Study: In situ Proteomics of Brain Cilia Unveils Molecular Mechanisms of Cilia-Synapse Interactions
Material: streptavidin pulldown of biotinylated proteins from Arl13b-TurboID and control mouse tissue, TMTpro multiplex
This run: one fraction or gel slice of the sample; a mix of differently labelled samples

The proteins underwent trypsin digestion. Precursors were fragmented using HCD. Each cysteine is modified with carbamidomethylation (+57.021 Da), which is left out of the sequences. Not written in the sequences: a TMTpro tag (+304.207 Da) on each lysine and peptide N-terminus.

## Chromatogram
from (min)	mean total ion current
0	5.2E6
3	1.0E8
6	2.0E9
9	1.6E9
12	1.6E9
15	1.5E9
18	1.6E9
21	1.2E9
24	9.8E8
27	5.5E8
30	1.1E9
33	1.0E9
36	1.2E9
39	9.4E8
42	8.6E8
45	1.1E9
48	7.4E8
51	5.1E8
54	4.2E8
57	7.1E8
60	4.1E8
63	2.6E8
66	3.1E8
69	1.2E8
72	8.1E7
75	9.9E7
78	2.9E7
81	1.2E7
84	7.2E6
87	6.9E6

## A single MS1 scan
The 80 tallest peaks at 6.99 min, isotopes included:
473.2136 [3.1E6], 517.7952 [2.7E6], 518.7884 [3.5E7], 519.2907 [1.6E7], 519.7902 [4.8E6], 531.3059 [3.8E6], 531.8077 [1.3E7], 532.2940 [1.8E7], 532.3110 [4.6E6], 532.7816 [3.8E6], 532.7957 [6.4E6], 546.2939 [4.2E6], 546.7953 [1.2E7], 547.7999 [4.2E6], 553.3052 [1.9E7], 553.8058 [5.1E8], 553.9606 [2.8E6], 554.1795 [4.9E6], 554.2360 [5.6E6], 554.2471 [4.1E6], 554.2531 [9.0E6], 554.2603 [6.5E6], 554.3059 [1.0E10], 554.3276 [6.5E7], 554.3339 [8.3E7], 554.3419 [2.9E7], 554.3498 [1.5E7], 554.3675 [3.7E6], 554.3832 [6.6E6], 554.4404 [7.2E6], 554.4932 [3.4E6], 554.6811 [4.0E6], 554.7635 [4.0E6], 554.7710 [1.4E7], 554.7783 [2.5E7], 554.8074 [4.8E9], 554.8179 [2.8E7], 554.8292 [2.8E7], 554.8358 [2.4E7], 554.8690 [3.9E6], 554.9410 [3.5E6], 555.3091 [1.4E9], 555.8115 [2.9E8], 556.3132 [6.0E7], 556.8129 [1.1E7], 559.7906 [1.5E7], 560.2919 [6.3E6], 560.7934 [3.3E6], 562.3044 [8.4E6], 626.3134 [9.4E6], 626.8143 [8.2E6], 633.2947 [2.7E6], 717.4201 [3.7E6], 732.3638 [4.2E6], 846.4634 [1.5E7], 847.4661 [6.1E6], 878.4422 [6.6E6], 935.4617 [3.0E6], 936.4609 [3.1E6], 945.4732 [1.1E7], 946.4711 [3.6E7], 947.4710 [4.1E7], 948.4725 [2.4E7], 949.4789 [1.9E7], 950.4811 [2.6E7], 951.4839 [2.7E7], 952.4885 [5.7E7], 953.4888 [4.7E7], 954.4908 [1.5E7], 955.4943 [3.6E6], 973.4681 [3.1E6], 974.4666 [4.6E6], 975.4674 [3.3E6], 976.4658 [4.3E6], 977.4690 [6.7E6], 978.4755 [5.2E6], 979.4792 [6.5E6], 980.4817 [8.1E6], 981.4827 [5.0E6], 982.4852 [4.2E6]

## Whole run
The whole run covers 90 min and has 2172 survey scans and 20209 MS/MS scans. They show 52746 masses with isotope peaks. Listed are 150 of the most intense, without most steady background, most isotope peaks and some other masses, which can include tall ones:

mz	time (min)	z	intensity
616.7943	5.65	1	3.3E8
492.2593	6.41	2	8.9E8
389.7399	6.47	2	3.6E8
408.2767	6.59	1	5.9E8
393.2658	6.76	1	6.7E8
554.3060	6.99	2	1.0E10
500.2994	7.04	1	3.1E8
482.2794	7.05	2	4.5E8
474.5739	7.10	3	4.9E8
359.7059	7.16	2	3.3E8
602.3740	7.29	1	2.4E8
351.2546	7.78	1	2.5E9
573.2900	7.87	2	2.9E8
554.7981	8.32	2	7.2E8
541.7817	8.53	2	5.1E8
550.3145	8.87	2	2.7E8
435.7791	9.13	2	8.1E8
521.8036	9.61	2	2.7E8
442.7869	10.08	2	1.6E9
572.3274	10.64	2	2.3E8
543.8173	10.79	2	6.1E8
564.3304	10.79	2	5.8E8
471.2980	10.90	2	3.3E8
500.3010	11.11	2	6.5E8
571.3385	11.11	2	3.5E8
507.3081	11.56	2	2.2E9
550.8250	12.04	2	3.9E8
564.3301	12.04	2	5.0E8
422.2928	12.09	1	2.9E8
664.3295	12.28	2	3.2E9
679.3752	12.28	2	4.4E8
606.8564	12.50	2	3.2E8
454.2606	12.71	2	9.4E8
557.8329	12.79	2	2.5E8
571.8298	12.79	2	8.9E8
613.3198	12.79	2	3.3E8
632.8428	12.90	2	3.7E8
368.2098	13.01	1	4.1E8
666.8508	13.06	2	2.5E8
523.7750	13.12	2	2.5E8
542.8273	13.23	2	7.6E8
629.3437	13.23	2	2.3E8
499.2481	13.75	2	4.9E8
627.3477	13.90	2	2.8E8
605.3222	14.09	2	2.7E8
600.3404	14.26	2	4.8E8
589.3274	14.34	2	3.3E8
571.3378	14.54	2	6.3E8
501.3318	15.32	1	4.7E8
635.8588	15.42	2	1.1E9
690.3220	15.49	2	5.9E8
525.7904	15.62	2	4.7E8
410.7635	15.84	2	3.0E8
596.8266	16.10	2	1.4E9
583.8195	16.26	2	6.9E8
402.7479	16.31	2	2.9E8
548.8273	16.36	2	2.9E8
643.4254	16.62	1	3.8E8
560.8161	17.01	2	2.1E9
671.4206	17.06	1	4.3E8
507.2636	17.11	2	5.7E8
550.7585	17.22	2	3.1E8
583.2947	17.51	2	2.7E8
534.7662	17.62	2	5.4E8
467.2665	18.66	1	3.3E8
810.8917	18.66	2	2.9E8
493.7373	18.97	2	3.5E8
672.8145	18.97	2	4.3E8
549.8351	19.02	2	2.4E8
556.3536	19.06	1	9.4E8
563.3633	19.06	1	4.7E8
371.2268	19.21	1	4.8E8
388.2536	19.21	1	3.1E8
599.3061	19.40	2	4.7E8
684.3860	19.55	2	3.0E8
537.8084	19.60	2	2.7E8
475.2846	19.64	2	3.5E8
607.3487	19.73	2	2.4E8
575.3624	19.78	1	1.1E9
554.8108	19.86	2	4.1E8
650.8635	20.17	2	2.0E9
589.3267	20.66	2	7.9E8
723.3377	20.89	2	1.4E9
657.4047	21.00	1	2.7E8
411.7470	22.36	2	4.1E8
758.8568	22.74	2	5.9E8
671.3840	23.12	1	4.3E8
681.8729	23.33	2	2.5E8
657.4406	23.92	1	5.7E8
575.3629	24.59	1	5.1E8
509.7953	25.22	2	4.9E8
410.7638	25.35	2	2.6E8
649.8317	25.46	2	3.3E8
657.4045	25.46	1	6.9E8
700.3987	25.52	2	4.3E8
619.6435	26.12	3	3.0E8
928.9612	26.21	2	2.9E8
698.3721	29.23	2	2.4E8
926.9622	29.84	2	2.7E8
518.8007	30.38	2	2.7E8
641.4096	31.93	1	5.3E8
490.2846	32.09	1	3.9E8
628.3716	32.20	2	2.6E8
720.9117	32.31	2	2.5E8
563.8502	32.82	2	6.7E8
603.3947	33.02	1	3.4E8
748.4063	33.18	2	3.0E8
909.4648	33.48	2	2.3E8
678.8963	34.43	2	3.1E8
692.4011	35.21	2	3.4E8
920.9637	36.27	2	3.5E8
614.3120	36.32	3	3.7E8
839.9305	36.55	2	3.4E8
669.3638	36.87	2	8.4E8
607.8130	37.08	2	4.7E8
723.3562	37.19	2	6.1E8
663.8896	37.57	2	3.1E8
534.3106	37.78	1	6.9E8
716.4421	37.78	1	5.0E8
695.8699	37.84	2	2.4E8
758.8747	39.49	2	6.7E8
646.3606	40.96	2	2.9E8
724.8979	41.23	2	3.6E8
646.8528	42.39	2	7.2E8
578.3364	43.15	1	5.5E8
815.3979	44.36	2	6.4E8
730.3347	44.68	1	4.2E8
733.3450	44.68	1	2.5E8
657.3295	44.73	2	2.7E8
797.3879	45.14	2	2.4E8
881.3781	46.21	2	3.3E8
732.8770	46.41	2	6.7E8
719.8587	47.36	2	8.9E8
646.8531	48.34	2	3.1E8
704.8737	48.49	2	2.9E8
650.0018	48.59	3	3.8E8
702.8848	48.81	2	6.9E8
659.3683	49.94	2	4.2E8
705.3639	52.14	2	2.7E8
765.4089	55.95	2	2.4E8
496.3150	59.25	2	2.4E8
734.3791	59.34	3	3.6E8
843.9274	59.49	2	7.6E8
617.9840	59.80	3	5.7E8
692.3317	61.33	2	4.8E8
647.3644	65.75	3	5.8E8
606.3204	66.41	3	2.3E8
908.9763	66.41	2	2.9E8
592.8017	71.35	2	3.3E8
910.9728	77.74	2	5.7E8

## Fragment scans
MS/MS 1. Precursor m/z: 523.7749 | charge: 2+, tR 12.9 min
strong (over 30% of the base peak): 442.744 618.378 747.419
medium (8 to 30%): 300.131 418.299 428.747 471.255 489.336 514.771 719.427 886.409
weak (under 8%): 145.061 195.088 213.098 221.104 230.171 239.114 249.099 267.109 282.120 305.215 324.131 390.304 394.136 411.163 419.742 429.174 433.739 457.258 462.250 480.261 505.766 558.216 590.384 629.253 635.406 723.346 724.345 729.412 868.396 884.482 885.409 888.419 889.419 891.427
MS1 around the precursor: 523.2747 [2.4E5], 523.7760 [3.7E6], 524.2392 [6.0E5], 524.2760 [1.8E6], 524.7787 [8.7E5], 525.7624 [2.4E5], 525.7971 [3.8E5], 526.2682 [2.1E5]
Top candidate: LAEEHGS (confident, 99%)
Peak labels: y2-H2O at 145.06, internal HG at 195.09, internal EH-CO at 239.11, internal EH-H2O at 249.10, internal EH at 267.11, y3-H2O at 282.12, y3 at 300.13, cleaved tag at 305.22, internal EHG at 324.13, a1 at 390.30, y4-H2O at 411.16, b1 at 418.30, y4 at 429.17, b5-H2O^2 at 433.74, b5^2 at 442.74, b6-H2O^2 at 462.25, b6^2 at 471.26, b2 at 489.34, precursor-H2O^2 at 514.77, y5 at 558.22, a3 at 590.38, b3 at 618.38, y6 at 629.25, a4 at 719.43, b4-H2O at 729.41, b4 at 747.42, b5 at 884.48

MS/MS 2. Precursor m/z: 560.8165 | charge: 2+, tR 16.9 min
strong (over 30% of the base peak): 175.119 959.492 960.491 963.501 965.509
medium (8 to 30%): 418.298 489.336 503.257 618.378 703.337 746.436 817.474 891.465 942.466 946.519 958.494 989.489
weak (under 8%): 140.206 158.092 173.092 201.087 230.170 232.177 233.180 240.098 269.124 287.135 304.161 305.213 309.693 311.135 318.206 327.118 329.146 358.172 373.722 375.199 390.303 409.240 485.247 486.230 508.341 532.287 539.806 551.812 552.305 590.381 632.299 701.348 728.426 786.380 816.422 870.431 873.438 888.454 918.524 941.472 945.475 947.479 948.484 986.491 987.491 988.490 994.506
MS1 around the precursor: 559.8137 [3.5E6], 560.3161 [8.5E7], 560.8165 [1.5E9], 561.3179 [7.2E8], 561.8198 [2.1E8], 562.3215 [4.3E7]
Top candidate: LAEQAER (confident, 99%)
Peak labels: y1-NH3 at 158.09, y1 at 175.12, y2-NH3 at 287.14, y2 at 304.16, cleaved tag at 305.21, internal AEQ-H2O at 311.14, internal AEQ at 329.15, y3-NH3 at 358.17, y3 at 375.20, a1 at 390.30, b1 at 418.30, y4-H2O at 485.25, y4-NH3 at 486.23, b2 at 489.34, y4 at 503.26, precursor-H2O^2 at 551.81, precursor-NH3^2 at 552.31, a3 at 590.38, b3 at 618.38, y5 at 632.30, y6 at 703.34, b4-H2O at 728.43, b4 at 746.44, b5 at 817.47, a6 at 918.52, b6 at 946.52

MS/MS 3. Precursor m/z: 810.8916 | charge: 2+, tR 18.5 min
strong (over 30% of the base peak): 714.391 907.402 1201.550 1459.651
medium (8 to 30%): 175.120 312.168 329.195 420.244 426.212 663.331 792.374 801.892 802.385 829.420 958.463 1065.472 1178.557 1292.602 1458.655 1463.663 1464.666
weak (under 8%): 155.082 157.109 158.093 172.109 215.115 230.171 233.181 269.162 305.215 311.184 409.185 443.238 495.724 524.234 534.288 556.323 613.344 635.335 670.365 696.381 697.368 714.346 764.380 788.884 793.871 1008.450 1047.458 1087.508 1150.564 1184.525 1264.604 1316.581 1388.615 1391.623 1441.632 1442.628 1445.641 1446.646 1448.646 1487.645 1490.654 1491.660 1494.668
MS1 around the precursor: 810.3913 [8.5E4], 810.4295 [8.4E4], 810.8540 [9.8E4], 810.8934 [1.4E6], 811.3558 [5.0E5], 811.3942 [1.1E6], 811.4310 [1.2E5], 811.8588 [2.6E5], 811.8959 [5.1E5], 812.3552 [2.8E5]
Top candidate: DNEEDTGLNPGR (confident, 99%)
Peak labels: internal PG at 155.08, y1-H2O at 157.11, y1-NH3 at 158.09, y1 at 175.12, y2-NH3 at 215.12, cleaved tag at 305.22, y3-H2O at 311.18, y3-NH3 at 312.17, y3 at 329.20, b1 at 420.24, y4-NH3 at 426.21, y4 at 443.24, b2 at 534.29, y5 at 556.32, y6 at 613.34, a3 at 635.34, b3 at 663.33, y7-H2O at 696.38, y7-NH3 at 697.37, y7 at 714.39, a4 at 764.38, b4 at 792.37, precursor-H2O^2 at 801.89, precursor-NH3^2 at 802.39, y8 at 829.42, b5 at 907.40, y9 at 958.46, b6 at 1008.45, b7-H2O at 1047.46, b7 at 1065.47, y10 at 1087.51, a8 at 1150.56, b8 at 1178.56, y11-NH3 at 1184.53, y11 at 1201.55, a9 at 1264.60, b9 at 1292.60

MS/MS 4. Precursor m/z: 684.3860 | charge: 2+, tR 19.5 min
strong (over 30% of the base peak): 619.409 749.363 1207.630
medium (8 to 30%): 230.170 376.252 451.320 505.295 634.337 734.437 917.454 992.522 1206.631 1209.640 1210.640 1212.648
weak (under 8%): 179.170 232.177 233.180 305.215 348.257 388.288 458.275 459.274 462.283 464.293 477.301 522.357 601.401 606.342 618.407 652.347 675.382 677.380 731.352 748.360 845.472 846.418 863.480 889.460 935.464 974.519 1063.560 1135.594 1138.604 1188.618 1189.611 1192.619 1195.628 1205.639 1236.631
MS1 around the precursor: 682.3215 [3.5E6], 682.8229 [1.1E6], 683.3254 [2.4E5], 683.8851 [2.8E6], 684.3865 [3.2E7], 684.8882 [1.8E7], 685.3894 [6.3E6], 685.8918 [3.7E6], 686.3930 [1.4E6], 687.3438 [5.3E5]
Top candidate: AEEDPAK (confident, 99%)
Peak labels: cleaved tag at 305.22, a1 at 348.26, b1 at 376.25, y1 at 451.32, a2 at 477.30, b2 at 505.30, y2 at 522.36, y3-H2O at 601.40, a3 at 606.34, y3 at 619.41, b3 at 634.34, precursor-H2O^2 at 675.38, b4-H2O at 731.35, y4 at 734.44, b4 at 749.36, y5-H2O at 845.47, b5 at 846.42, y5 at 863.48, a6 at 889.46, b6 at 917.45, y6-H2O at 974.52, y6 at 992.52

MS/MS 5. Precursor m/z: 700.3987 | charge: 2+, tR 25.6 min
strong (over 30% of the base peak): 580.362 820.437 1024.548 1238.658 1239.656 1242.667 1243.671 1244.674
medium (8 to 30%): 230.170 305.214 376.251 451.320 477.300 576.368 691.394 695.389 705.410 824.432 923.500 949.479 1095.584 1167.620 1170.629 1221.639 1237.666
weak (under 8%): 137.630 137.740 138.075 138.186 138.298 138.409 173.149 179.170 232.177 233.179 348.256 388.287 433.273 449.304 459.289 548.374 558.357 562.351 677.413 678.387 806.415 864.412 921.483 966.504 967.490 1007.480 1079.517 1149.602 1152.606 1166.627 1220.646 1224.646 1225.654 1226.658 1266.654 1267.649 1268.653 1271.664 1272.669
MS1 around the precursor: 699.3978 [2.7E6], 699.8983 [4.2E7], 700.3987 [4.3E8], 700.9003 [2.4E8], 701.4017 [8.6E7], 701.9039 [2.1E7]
Top candidate: ATVEDEK (confident, 99%)
Peak labels: cleaved tag at 305.21, a1 at 348.26, b1 at 376.25, a2 at 449.30, y1 at 451.32, b2-H2O at 459.29, b2 at 477.30, a3 at 548.37, b3-H2O at 558.36, y2-H2O at 562.35, b3 at 576.37, y2 at 580.36, a4 at 677.41, precursor-H2O^2 at 691.39, y3 at 695.39, b4 at 705.41, y4-H2O at 806.42, b5 at 820.44, y4 at 824.43, a6 at 921.48, y5 at 923.50, b6 at 949.48, y6 at 1024.55

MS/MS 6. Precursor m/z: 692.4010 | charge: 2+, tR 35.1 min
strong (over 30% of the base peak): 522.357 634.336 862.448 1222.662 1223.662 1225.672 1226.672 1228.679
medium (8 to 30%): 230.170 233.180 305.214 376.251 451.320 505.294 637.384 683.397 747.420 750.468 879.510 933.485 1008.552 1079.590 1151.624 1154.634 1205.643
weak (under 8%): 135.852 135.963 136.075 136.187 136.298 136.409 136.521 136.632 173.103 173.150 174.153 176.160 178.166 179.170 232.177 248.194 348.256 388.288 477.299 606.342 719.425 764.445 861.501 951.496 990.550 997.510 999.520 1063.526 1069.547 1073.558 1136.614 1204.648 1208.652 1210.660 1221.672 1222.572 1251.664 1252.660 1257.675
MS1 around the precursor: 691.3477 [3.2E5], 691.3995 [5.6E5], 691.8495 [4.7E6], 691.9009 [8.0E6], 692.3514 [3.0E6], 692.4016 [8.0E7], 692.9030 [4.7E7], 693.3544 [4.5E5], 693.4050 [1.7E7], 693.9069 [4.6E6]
Top candidate: AEEIDAK (confident, 99%)
Peak labels: cleaved tag at 305.21, a1 at 348.26, b1 at 376.25, y1 at 451.32, a2 at 477.30, b2 at 505.29, y2 at 522.36, a3 at 606.34, b3 at 634.34, y3 at 637.38, precursor-H2O^2 at 683.40, a4 at 719.43, b4 at 747.42, y4 at 750.47, y5-H2O at 861.50, b5 at 862.45, y5 at 879.51, b6 at 933.49, y6-H2O at 990.55, y6 at 1008.55

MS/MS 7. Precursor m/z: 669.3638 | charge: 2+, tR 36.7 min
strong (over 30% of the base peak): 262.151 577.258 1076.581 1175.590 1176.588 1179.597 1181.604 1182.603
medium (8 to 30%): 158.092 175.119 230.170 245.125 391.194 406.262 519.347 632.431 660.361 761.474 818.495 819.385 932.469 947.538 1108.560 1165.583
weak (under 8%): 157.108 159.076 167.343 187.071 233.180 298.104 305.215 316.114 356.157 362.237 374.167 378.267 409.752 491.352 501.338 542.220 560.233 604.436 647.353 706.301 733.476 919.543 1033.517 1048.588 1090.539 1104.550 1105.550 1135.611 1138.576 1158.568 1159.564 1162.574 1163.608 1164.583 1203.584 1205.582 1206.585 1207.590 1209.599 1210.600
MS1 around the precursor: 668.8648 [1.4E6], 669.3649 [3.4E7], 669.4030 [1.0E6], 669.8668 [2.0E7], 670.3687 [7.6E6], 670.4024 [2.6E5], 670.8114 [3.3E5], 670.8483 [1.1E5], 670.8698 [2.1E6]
Top candidate: TLLEGEESR (confident, 99%)
Peak labels: y1-H2O at 157.11, y1-NH3 at 158.09, internal EG-CO at 159.08, y1 at 175.12, internal EG at 187.07, y2-NH3 at 245.13, y2 at 262.15, internal EGE-H2O at 298.10, cleaved tag at 305.22, internal EGE at 316.11, y3-NH3 at 374.17, a1 at 378.27, y3 at 391.19, b1 at 406.26, a2 at 491.35, b2-H2O at 501.34, b2 at 519.35, y5-NH3 at 560.23, y5 at 577.26, a3 at 604.44, b3 at 632.43, precursor-H2O^2 at 660.36, y6 at 706.30, a4 at 733.48, b4 at 761.47, b5 at 818.50, y7 at 819.39, a6 at 919.54, y8 at 932.47, b6 at 947.54, a7 at 1048.59, b7 at 1076.58, a8 at 1135.61, b8 at 1163.61

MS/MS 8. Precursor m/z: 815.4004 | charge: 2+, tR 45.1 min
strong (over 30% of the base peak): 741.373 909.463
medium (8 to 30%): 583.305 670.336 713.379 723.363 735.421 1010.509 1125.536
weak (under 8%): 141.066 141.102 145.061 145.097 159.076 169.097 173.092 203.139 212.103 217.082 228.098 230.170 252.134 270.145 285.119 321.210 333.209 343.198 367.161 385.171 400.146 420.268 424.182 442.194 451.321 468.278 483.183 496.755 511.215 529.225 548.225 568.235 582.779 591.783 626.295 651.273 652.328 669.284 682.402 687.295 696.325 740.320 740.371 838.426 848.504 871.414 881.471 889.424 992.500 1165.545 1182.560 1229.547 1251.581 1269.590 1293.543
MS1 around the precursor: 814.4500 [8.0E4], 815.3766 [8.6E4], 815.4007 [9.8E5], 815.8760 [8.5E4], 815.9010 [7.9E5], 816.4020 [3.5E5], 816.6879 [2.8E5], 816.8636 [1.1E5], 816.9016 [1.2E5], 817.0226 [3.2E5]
Top candidate: YDSAPATDGSGTAL (confident, 99%)
Peak labels: internal SA-H2O at 141.07, internal AP-CO at 141.10, internal GS at 145.06, internal AT-CO at 145.10, internal SA at 159.08, internal AP at 169.10, internal AT at 173.09, y2 at 203.14, internal TD at 217.08, internal PAT-H2O at 252.13, internal PAT at 270.15, y4-H2O at 343.20, internal PATD at 385.17, internal PATDG at 442.19, b1 at 468.28, internal PATDGS at 529.23, b2 at 583.31, b3-H2O at 652.33, b3 at 670.34, a4 at 713.38, b4-H2O at 723.36, b4 at 741.37, b5 at 838.43, y10-H2O at 871.41, a6 at 881.47, y10 at 889.42, b6 at 909.46, b7-H2O at 992.50, b7 at 1010.51, b8 at 1125.54, b9 at 1182.56, b10-H2O at 1251.58, b10 at 1269.59

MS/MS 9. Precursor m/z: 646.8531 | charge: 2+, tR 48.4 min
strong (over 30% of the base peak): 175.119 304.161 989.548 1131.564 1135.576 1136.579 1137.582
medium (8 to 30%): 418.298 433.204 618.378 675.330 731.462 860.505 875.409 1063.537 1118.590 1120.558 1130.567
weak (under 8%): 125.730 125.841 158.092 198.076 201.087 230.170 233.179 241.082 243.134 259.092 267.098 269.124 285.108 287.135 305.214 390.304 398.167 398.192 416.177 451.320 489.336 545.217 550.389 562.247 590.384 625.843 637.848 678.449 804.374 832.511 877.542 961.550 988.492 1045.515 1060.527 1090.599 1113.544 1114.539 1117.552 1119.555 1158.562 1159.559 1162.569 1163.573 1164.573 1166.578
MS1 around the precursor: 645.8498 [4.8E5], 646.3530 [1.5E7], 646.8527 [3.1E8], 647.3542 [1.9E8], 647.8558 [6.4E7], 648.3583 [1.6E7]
Top candidate: IAELEEER (confident, 99%)
Peak labels: y1-NH3 at 158.09, y1 at 175.12, internal AE at 201.09, internal EE-H2O at 241.08, internal EL at 243.13, internal EE at 259.09, y2-NH3 at 287.14, y2 at 304.16, cleaved tag at 305.21, a1 at 390.30, y3-NH3 at 416.18, b1 at 418.30, y3 at 433.20, b2 at 489.34, y4-NH3 at 545.22, y4 at 562.25, a3 at 590.38, b3 at 618.38, precursor-H2O^2 at 637.85, y5 at 675.33, b4 at 731.46, y6 at 804.37, a5 at 832.51, b5 at 860.51, y7 at 875.41, a6 at 961.55, b6 at 989.55, a7 at 1090.60, b7 at 1118.59

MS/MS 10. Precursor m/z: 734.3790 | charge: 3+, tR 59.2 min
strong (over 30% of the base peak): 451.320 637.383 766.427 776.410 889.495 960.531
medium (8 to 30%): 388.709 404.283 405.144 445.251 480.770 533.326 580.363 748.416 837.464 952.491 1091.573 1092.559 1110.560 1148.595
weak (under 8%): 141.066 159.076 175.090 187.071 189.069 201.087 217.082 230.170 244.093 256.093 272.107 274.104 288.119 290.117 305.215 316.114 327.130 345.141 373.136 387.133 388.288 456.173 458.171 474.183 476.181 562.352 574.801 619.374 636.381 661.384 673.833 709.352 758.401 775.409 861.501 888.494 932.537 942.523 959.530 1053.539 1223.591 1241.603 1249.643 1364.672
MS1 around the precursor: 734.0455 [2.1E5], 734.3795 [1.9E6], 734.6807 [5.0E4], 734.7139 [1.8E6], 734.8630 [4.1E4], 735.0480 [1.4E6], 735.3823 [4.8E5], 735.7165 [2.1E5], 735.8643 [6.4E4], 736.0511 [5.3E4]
Top candidate: VEQDLAMGTDAEGEK (confident, 99%)
Peak labels: internal GT-H2O at 141.07, internal GT at 159.08, internal DA at 187.07, internal MG at 189.07, internal AE at 201.09, internal TD at 217.08, internal QD at 244.09, internal GTD-H2O at 256.09, internal MGT-H2O at 272.11, internal GTD at 274.10, internal TDA at 288.12, internal MGT at 290.12, cleaved tag at 305.22, internal DAE at 316.11, internal GTDA at 345.14, internal EQD at 373.14, b1 at 404.28, internal MGTD at 405.14, y1 at 451.32, b2 at 533.33, y2-H2O at 562.35, y2 at 580.36, y3-H2O at 619.37, y3 at 637.38, b3 at 661.38, y4-H2O at 748.42, b4-H2O at 758.40, y4 at 766.43, b4 at 776.41, y5 at 837.46, a5 at 861.50, b5 at 889.50, a6 at 932.54, b6-H2O at 942.52, y6 at 952.49, b6 at 960.53, y7 at 1053.54, b7 at 1091.57, y8-H2O at 1092.56, y8 at 1110.56, b8 at 1148.60, y9-H2O at 1223.59, y9 at 1241.60, b9 at 1249.64, b10 at 1364.67

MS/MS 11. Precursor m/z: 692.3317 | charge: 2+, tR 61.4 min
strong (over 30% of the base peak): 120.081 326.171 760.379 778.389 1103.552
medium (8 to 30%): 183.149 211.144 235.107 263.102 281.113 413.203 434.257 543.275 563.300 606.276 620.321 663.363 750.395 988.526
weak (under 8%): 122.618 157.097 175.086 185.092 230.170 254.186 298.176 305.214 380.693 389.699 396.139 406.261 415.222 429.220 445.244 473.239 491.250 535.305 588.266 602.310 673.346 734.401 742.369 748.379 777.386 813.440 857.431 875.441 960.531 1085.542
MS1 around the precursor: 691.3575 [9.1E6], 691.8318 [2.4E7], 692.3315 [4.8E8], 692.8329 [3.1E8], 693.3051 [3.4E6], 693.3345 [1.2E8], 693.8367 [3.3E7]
Top candidate: EEGASPLDFD (confident, 99%)
Peak labels: Imm-F at 120.08, internal SP-CO at 157.10, internal PL-CO at 183.15, internal SP at 185.09, internal PL at 211.14, y2-H2O at 263.10, y2 at 281.11, internal SPL at 298.18, cleaved tag at 305.21, internal PLD at 326.17, y3 at 396.14, a1 at 406.26, internal SPLD at 413.20, b1 at 434.26, internal PLDF at 473.24, a2 at 535.31, b2 at 563.30, y5-H2O at 588.27, b3-H2O at 602.31, y5 at 606.28, b3 at 620.32, b4-H2O at 673.35, a5 at 750.40, b5-H2O at 760.38, b5 at 778.39, b6-H2O at 857.43, b6 at 875.44, a7 at 960.53, b7 at 988.53, b8-H2O at 1085.54, b8 at 1103.55

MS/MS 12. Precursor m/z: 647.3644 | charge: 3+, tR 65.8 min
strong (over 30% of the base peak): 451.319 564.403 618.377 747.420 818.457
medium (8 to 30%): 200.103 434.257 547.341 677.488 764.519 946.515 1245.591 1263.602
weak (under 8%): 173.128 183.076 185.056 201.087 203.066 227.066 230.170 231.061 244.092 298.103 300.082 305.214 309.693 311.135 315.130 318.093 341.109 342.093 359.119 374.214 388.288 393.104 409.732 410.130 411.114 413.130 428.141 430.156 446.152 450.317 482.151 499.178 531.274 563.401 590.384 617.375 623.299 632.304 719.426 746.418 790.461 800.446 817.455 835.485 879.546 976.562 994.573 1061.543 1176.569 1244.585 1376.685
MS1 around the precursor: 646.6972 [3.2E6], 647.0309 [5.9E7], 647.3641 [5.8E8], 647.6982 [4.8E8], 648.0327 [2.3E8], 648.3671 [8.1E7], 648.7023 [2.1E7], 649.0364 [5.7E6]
Top candidate: ELAEAQDDSILK (confident, 99%)
Peak labels: internal AE-H2O at 183.08, internal DS-H2O at 185.06, internal AQ at 200.10, internal AE at 201.09, internal DS at 203.07, internal DD at 231.06, internal QD at 244.09, internal DDS-H2O at 300.08, cleaved tag at 305.21, internal AQD at 315.13, internal DDS at 318.09, internal QDD at 359.12, internal AQDD at 430.16, b1 at 434.26, internal QDDS at 446.15, y1 at 451.32, b2 at 547.34, y2 at 564.40, a3 at 590.38, b3 at 618.38, y3 at 677.49, a4 at 719.43, b4 at 747.42, y4 at 764.52, a5 at 790.46, b5-H2O at 800.45, b5 at 818.46, y5 at 879.55, b6 at 946.52, y6-H2O at 976.56, y6 at 994.57, b7 at 1061.54, b8 at 1176.57, b9-H2O at 1245.59, b9 at 1263.60, b10 at 1376.69

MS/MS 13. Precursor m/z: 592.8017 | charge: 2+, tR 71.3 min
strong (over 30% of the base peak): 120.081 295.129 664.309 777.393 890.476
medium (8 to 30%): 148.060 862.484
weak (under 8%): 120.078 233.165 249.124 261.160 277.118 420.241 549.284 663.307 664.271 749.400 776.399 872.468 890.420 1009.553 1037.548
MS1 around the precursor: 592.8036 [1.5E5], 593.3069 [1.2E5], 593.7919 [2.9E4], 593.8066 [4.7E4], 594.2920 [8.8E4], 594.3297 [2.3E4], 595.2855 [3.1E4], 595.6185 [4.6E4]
Top candidate: DEDLLFE (confident, 99%)
Peak labels: Imm-F at 120.08, y1 at 148.06, internal LF-CO at 233.17, internal LF at 261.16, y2-H2O at 277.12, y2 at 295.13, b1 at 420.24, b2 at 549.28, b3 at 664.31, a4 at 749.40, b4 at 777.39, a5 at 862.48, b5-H2O at 872.47, b5 at 890.48, a6 at 1009.55, b6 at 1037.55

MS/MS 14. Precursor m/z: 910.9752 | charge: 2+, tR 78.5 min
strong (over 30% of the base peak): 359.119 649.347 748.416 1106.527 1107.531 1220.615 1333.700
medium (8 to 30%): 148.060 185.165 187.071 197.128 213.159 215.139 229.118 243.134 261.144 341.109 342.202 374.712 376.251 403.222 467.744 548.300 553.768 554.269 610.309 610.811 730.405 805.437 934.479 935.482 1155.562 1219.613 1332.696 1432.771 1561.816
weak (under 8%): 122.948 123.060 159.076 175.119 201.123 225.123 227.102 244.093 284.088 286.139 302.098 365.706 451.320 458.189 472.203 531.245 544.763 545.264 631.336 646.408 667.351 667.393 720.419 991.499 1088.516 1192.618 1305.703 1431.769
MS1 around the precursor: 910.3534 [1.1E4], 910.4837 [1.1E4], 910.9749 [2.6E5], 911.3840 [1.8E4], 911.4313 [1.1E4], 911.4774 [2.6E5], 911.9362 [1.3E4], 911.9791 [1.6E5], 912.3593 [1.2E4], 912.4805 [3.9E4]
Top candidate: AGDTVGEGDLLVELE (confident, 99%)
Peak labels: y1 at 148.06, internal GE-CO at 159.08, internal LV-CO at 185.17, internal GE at 187.07, internal TV at 201.12, internal LV at 213.16, internal DL at 229.12, y2-H2O at 243.13, internal GEG at 244.09, y2 at 261.14, internal EGD-H2O at 284.09, internal VGE at 286.14, internal EGD at 302.10, internal DLL at 342.20, internal GEGD at 359.12, b1 at 376.25, b3 at 548.30, b4-H2O at 631.34, b4 at 649.35, a5 at 720.42, b5-H2O at 730.41, b5 at 748.42, b6 at 805.44, b7 at 934.48, b8 at 991.50, b9-H2O at 1088.52, b9 at 1106.53, b9+i at 1107.53, b10 at 1219.61, b11 at 1332.70, b12 at 1431.77

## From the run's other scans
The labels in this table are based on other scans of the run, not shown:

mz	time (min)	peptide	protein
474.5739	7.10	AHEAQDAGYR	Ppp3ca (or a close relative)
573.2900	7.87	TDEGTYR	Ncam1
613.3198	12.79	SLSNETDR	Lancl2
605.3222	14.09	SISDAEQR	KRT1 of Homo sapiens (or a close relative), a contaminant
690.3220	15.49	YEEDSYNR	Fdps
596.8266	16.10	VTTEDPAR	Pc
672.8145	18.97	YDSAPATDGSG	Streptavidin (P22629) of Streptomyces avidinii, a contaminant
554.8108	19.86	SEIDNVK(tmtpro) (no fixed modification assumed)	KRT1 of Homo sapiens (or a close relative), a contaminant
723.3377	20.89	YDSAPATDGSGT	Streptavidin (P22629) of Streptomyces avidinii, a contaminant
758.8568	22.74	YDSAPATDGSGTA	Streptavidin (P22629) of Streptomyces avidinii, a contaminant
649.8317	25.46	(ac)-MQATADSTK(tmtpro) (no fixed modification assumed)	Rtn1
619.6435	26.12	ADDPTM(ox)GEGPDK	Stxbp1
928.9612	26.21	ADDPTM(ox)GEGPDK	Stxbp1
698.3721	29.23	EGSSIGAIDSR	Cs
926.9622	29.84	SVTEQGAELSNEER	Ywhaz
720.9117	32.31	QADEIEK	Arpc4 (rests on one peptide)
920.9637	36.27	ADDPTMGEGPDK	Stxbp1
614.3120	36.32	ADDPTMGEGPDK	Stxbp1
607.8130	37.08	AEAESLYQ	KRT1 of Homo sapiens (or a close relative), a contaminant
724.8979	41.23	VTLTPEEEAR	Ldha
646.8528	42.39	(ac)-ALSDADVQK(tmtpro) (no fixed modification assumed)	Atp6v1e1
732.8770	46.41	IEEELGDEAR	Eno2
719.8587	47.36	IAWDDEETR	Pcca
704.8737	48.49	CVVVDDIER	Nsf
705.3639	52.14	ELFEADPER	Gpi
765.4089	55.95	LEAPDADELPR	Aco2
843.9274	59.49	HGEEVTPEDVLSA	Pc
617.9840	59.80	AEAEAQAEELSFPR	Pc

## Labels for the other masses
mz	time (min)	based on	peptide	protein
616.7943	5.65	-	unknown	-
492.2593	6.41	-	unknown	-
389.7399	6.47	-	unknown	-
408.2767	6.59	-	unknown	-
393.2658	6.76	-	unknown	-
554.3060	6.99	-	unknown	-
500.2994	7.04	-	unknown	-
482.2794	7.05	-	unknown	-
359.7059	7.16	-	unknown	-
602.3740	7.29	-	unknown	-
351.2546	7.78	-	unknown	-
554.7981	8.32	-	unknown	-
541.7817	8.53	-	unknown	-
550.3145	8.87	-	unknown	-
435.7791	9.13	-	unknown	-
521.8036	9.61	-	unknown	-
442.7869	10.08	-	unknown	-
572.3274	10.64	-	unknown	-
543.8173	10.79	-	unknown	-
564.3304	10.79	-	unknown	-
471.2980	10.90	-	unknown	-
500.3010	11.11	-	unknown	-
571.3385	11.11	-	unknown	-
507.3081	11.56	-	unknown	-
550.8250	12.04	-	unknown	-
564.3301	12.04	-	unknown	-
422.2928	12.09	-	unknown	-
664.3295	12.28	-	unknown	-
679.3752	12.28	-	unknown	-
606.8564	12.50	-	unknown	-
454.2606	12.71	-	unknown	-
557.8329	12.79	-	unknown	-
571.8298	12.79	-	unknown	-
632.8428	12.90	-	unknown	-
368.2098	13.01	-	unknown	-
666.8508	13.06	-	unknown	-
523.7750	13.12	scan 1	LAEEHGS	Atp5f1b
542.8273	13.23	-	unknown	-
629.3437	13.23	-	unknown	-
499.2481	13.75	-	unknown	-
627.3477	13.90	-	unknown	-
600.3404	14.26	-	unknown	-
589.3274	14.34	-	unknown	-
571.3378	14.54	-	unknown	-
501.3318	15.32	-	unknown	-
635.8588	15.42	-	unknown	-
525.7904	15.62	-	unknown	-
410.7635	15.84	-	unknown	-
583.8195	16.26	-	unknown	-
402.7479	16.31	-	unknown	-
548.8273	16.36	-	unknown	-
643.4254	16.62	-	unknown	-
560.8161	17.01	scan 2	LAEQAER	Ywhaz (or a close relative)
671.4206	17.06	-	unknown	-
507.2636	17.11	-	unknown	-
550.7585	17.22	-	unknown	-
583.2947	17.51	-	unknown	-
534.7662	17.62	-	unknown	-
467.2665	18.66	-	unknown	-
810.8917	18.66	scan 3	DNEEDTGLNPGR	Ptprz1
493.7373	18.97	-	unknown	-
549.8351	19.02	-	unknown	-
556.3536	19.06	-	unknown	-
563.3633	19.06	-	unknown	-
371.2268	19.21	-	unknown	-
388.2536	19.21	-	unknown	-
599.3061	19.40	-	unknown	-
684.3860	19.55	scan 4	AEEDPAK	Pitpna
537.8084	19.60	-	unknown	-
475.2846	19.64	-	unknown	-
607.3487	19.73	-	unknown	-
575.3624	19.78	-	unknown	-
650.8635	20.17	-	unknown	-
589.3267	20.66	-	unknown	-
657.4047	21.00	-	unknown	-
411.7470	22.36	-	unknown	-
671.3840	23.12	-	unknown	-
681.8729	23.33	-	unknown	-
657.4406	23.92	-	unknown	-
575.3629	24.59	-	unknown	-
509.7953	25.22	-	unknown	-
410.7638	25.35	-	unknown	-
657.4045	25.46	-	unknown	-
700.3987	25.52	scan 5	ATVEDEK	Hspa8
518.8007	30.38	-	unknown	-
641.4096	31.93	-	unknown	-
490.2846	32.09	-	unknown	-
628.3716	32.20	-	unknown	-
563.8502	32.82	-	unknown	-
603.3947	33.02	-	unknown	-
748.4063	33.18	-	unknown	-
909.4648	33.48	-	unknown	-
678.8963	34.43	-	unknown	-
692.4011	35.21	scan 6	AEEIDAK	Atp6v1e1 (or a close relative)
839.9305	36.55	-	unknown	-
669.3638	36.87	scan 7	TLLEGEESR	KRT1 of Homo sapiens (or a close relative), a contaminant
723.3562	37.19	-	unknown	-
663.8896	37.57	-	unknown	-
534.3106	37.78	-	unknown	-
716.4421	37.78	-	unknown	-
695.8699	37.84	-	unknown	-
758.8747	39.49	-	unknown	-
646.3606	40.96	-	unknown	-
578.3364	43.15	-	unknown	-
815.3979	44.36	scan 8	YDSAPATDGSGTAL	Streptavidin (P22629) of Streptomyces avidinii, a contaminant
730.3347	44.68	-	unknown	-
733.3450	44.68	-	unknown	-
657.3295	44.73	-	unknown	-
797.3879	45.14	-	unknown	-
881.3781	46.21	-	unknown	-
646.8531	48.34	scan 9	IAELEEER	Map1b
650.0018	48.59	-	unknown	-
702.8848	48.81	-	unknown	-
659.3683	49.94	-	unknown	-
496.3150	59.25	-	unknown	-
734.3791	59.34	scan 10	VEQDLAMGTDAEGEK	Stxbp1
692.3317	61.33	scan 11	EEGASPLDFD	Nsf
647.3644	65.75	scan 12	ELAEAQDDSILK	Atp5me
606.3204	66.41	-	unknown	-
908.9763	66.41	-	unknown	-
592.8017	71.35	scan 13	DEDLLFE	Atp6v1d
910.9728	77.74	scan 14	AGDTVGEGDLLVELE	Pcca

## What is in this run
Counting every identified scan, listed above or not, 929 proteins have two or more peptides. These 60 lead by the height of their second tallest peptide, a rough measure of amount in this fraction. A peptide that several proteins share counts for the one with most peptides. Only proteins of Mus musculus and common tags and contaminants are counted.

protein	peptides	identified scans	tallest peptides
Pyruvate carboxylase, mitochondrial (Pc, Q05920)	38	70	1.4E9 7.6E8 5.7E8
Streptavidin (P22629, Streptomyces avidinii), a common contaminant	15	18	1.4E9 6.4E8 5.9E8
Propionyl-CoA carboxylase alpha chain, mitochondrial (Pcca, Q91ZA3)	20	36	8.9E8 5.7E8 9.0E7
Keratin, type II cytoskeletal 1 (KRT1, P04264, Homo sapiens), a common contaminant	17	35	8.4E8 4.7E8 4.1E8
Syntaxin-binding protein 1 (Stxbp1, O08599)	14	50	3.7E8 3.6E8 1.3E8
V-type proton ATPase subunit E 1 (Atp6v1e1, P50518)	5	8	7.2E8 3.4E8 4.0E7
Vesicle-fusing ATPase (Nsf, P46460)	17	25	4.8E8 2.9E8 1.7E8
14-3-3 protein zeta/delta (Ywhaz, P63101)	13	22	2.1E9 2.7E8 2.2E7
Dynamin-1 (Dnm1, P39053)	11	24	2.7E8 2.1E8 2.1E8
Neural cell adhesion molecule 1 (Ncam1, P13595)	16	25	2.9E8 1.9E8 7.8E7
Protease 1 (P15636, Achromobacter lyticus), a common contaminant	18	29	2.0E8 1.8E8 7.4E7
Receptor-type tyrosine-protein phosphatase zeta (Ptprz1, B9EKR1)	16	21	2.9E8 1.5E8 1.4E7
Cytoplasmic dynein 1 heavy chain 1 (Dync1h1, Q9JHU4)	44	55	1.2E8 1.2E8 7.2E7
Microtubule-associated protein 1B (Map1b, P14873)	34	49	3.1E8 1.2E8 5.8E7
Ankyrin-2 (Ank2, Q8C8R3)	20	25	2.1E8 1.2E8 1.4E7
AP-1 complex subunit beta-1 (Ap1b1, O35643)	16	20	1.8E8 1.1E8 3.4E7
Actin, cytoplasmic 2 (Actg1, P63260)	9	14	4.3E8 1.1E8 5.6E7
Sodium/potassium-transporting ATPase subunit alpha-3 (Atp1a3, Q6PIC6)	13	26	1.9E8 1.0E8 5.0E7
Spectrin beta chain, non-erythrocytic 1 (Sptbn1, Q62261)	29	35	1.9E8 9.7E7 4.5E7
Protein phosphatase 3 catalytic subunit alpha (Ppp3ca, P63328)	9	10	4.9E8 9.4E7 7.7E7
Methylcrotonoyl-CoA carboxylase subunit alpha, mitochondrial (Mccc1, Q99MR8)	7	8	1.4E8 9.4E7 8.0E7
Keratin, type I cytoskeletal 10 (KRT10, P13645, Homo sapiens), a common contaminant	27	38	1.8E8 9.2E7 6.2E7
L-lactate dehydrogenase A chain (Ldha, P06151)	4	7	3.6E8 8.6E7 5.2E6
Septin-7 (Septin7, O55131)	8	12	1.8E8 8.5E7 4.0E7
PHD finger protein 24 (Phf24, Q80TL4)	6	7	8.2E7 8.1E7 2.0E7
Unconventional myosin-Va (Myo5a, Q99104)	14	18	1.0E8 8.0E7 7.9E7
Excitatory amino acid transporter 2 (Slc1a2, P43006)	11	22	8.2E7 7.6E7 3.5E7
Pyruvate kinase PKM (Pkm, P52480)	8	9	2.0E8 7.2E7 1.4E7
Tubulin alpha-1A chain (Tuba1a, P68369) (or a close relative)	12	21	1.1E8 7.1E7 5.3E7
NADH dehydrogenase [ubiquinone] 1 beta subcomplex subunit 6 (Ndufb6, Q3UIU2)	3	3	1.2E8 6.6E7 3.8E6
Ubiquitin-like modifier-activating enzyme 1 (Uba1, Q02053)	9	16	2.0E8 6.5E7 6.2E7
Aconitate hydratase, mitochondrial (Aco2, Q99KI0)	7	7	2.4E8 6.3E7 4.9E6
Pyruvate dehydrogenase E1 component subunit beta, mitochondrial (Pdhb, Q9D051)	4	7	6.9E7 6.3E7 1.4E7
Receptor expression-enhancing protein 2 (Reep2, Q8VCD6)	5	11	1.2E8 6.2E7 3.5E7
Mitogen-activated protein kinase 1 (Mapk1, P63085)	3	4	1.1E8 6.2E7 1.3E6
Ryanodine receptor 2 (Ryr2, E9Q401)	36	52	7.5E7 5.8E7 5.0E7
Keratin, type II cytoskeletal 2 epidermal (KRT2, P35908, Homo sapiens), a common contaminant	20	28	6.4E7 5.7E7 3.5E7
Cullin-associated NEDD8-dissociated protein 1 (Cand1, Q6ZQ38)	7	11	1.8E8 5.1E7 5.9E6
Tubulin alpha-4A chain (Tuba4a, P68368)	4	5	5.6E8 4.7E7 1.1E6
Glucose-6-phosphate isomerase (Gpi, P06745)	4	8	2.7E8 4.6E7 4.3E7
Serine/threonine-protein phosphatase PP1-beta catalytic subunit (Ppp1cb, P62141)	2	4	5.6E7 4.6E7
Neurochondrin (Ncdn, Q9Z0E0)	10	12	4.7E7 4.3E7 3.7E7
Eukaryotic translation initiation factor 3 subunit A (Eif3a, P23116)	23	28	1.7E8 4.2E7 3.6E7
Leucine-rich PPR motif-containing protein, mitochondrial (Lrpprc, Q6PB66)	16	22	4.5E7 4.2E7 2.4E7
Septin-11 (Septin11, Q8C1B7)	3	4	1.7E8 4.0E7 9.8E6
Neurofibromin (Nf1, Q04690)	8	11	1.2E8 3.9E7 7.7E6
RasGAP-activating-like protein 1 (Rasal1, Q9Z268)	7	7	4.2E7 3.8E7 1.5E7
Glycogen phosphorylase, muscle form (Pygm, Q9WUB3)	3	3	1.4E8 3.8E7 2.0E6
Guanine nucleotide-binding protein G(q) subunit alpha (Gnaq, P21279)	4	6	7.4E7 3.7E7 1.3E7
Fascin (Fscn1, Q61553)	4	4	8.3E7 3.5E7 9.5E6
LanC-like protein 2 (Lancl2, Q9JJK2)	5	7	3.3E8 3.4E7 2.5E7
Rab GDP dissociation inhibitor alpha (Gdi1, P50396)	6	6	1.2E8 3.4E7 7.1E6
Syndecan-2 (Sdc2, P43407)	4	5	5.9E7 3.4E7 1.8E7
Dual specificity calcium/calmodulin-dependent 3',5'-cyclic nucleotide phosphodiesterase 1B (Pde1b, Q01065)	3	4	5.9E7 3.4E7 2.1E6
Ras-related protein Rab-7a (Rab7a, P51150)	2	3	1.1E8 3.4E7
Acetyl-CoA carboxylase 1 (Acaca, Q5SWU9)	11	14	5.5E7 3.3E7 1.8E7
DmX-like protein 2 (Dmxl2, Q8BPN8)	13	16	5.0E7 3.2E7 2.4E7
Histidine--tRNA ligase, cytoplasmic (Hars1, Q61035)	7	10	3.4E7 3.2E7 3.0E7
2-oxoglutarate dehydrogenase complex component E1 (Ogdh, Q60597)	3	5	6.7E7 3.2E7 1.1E6
Hexokinase-1 (Hk1, P17710)	8	9	8.2E7 3.1E7 1.4E7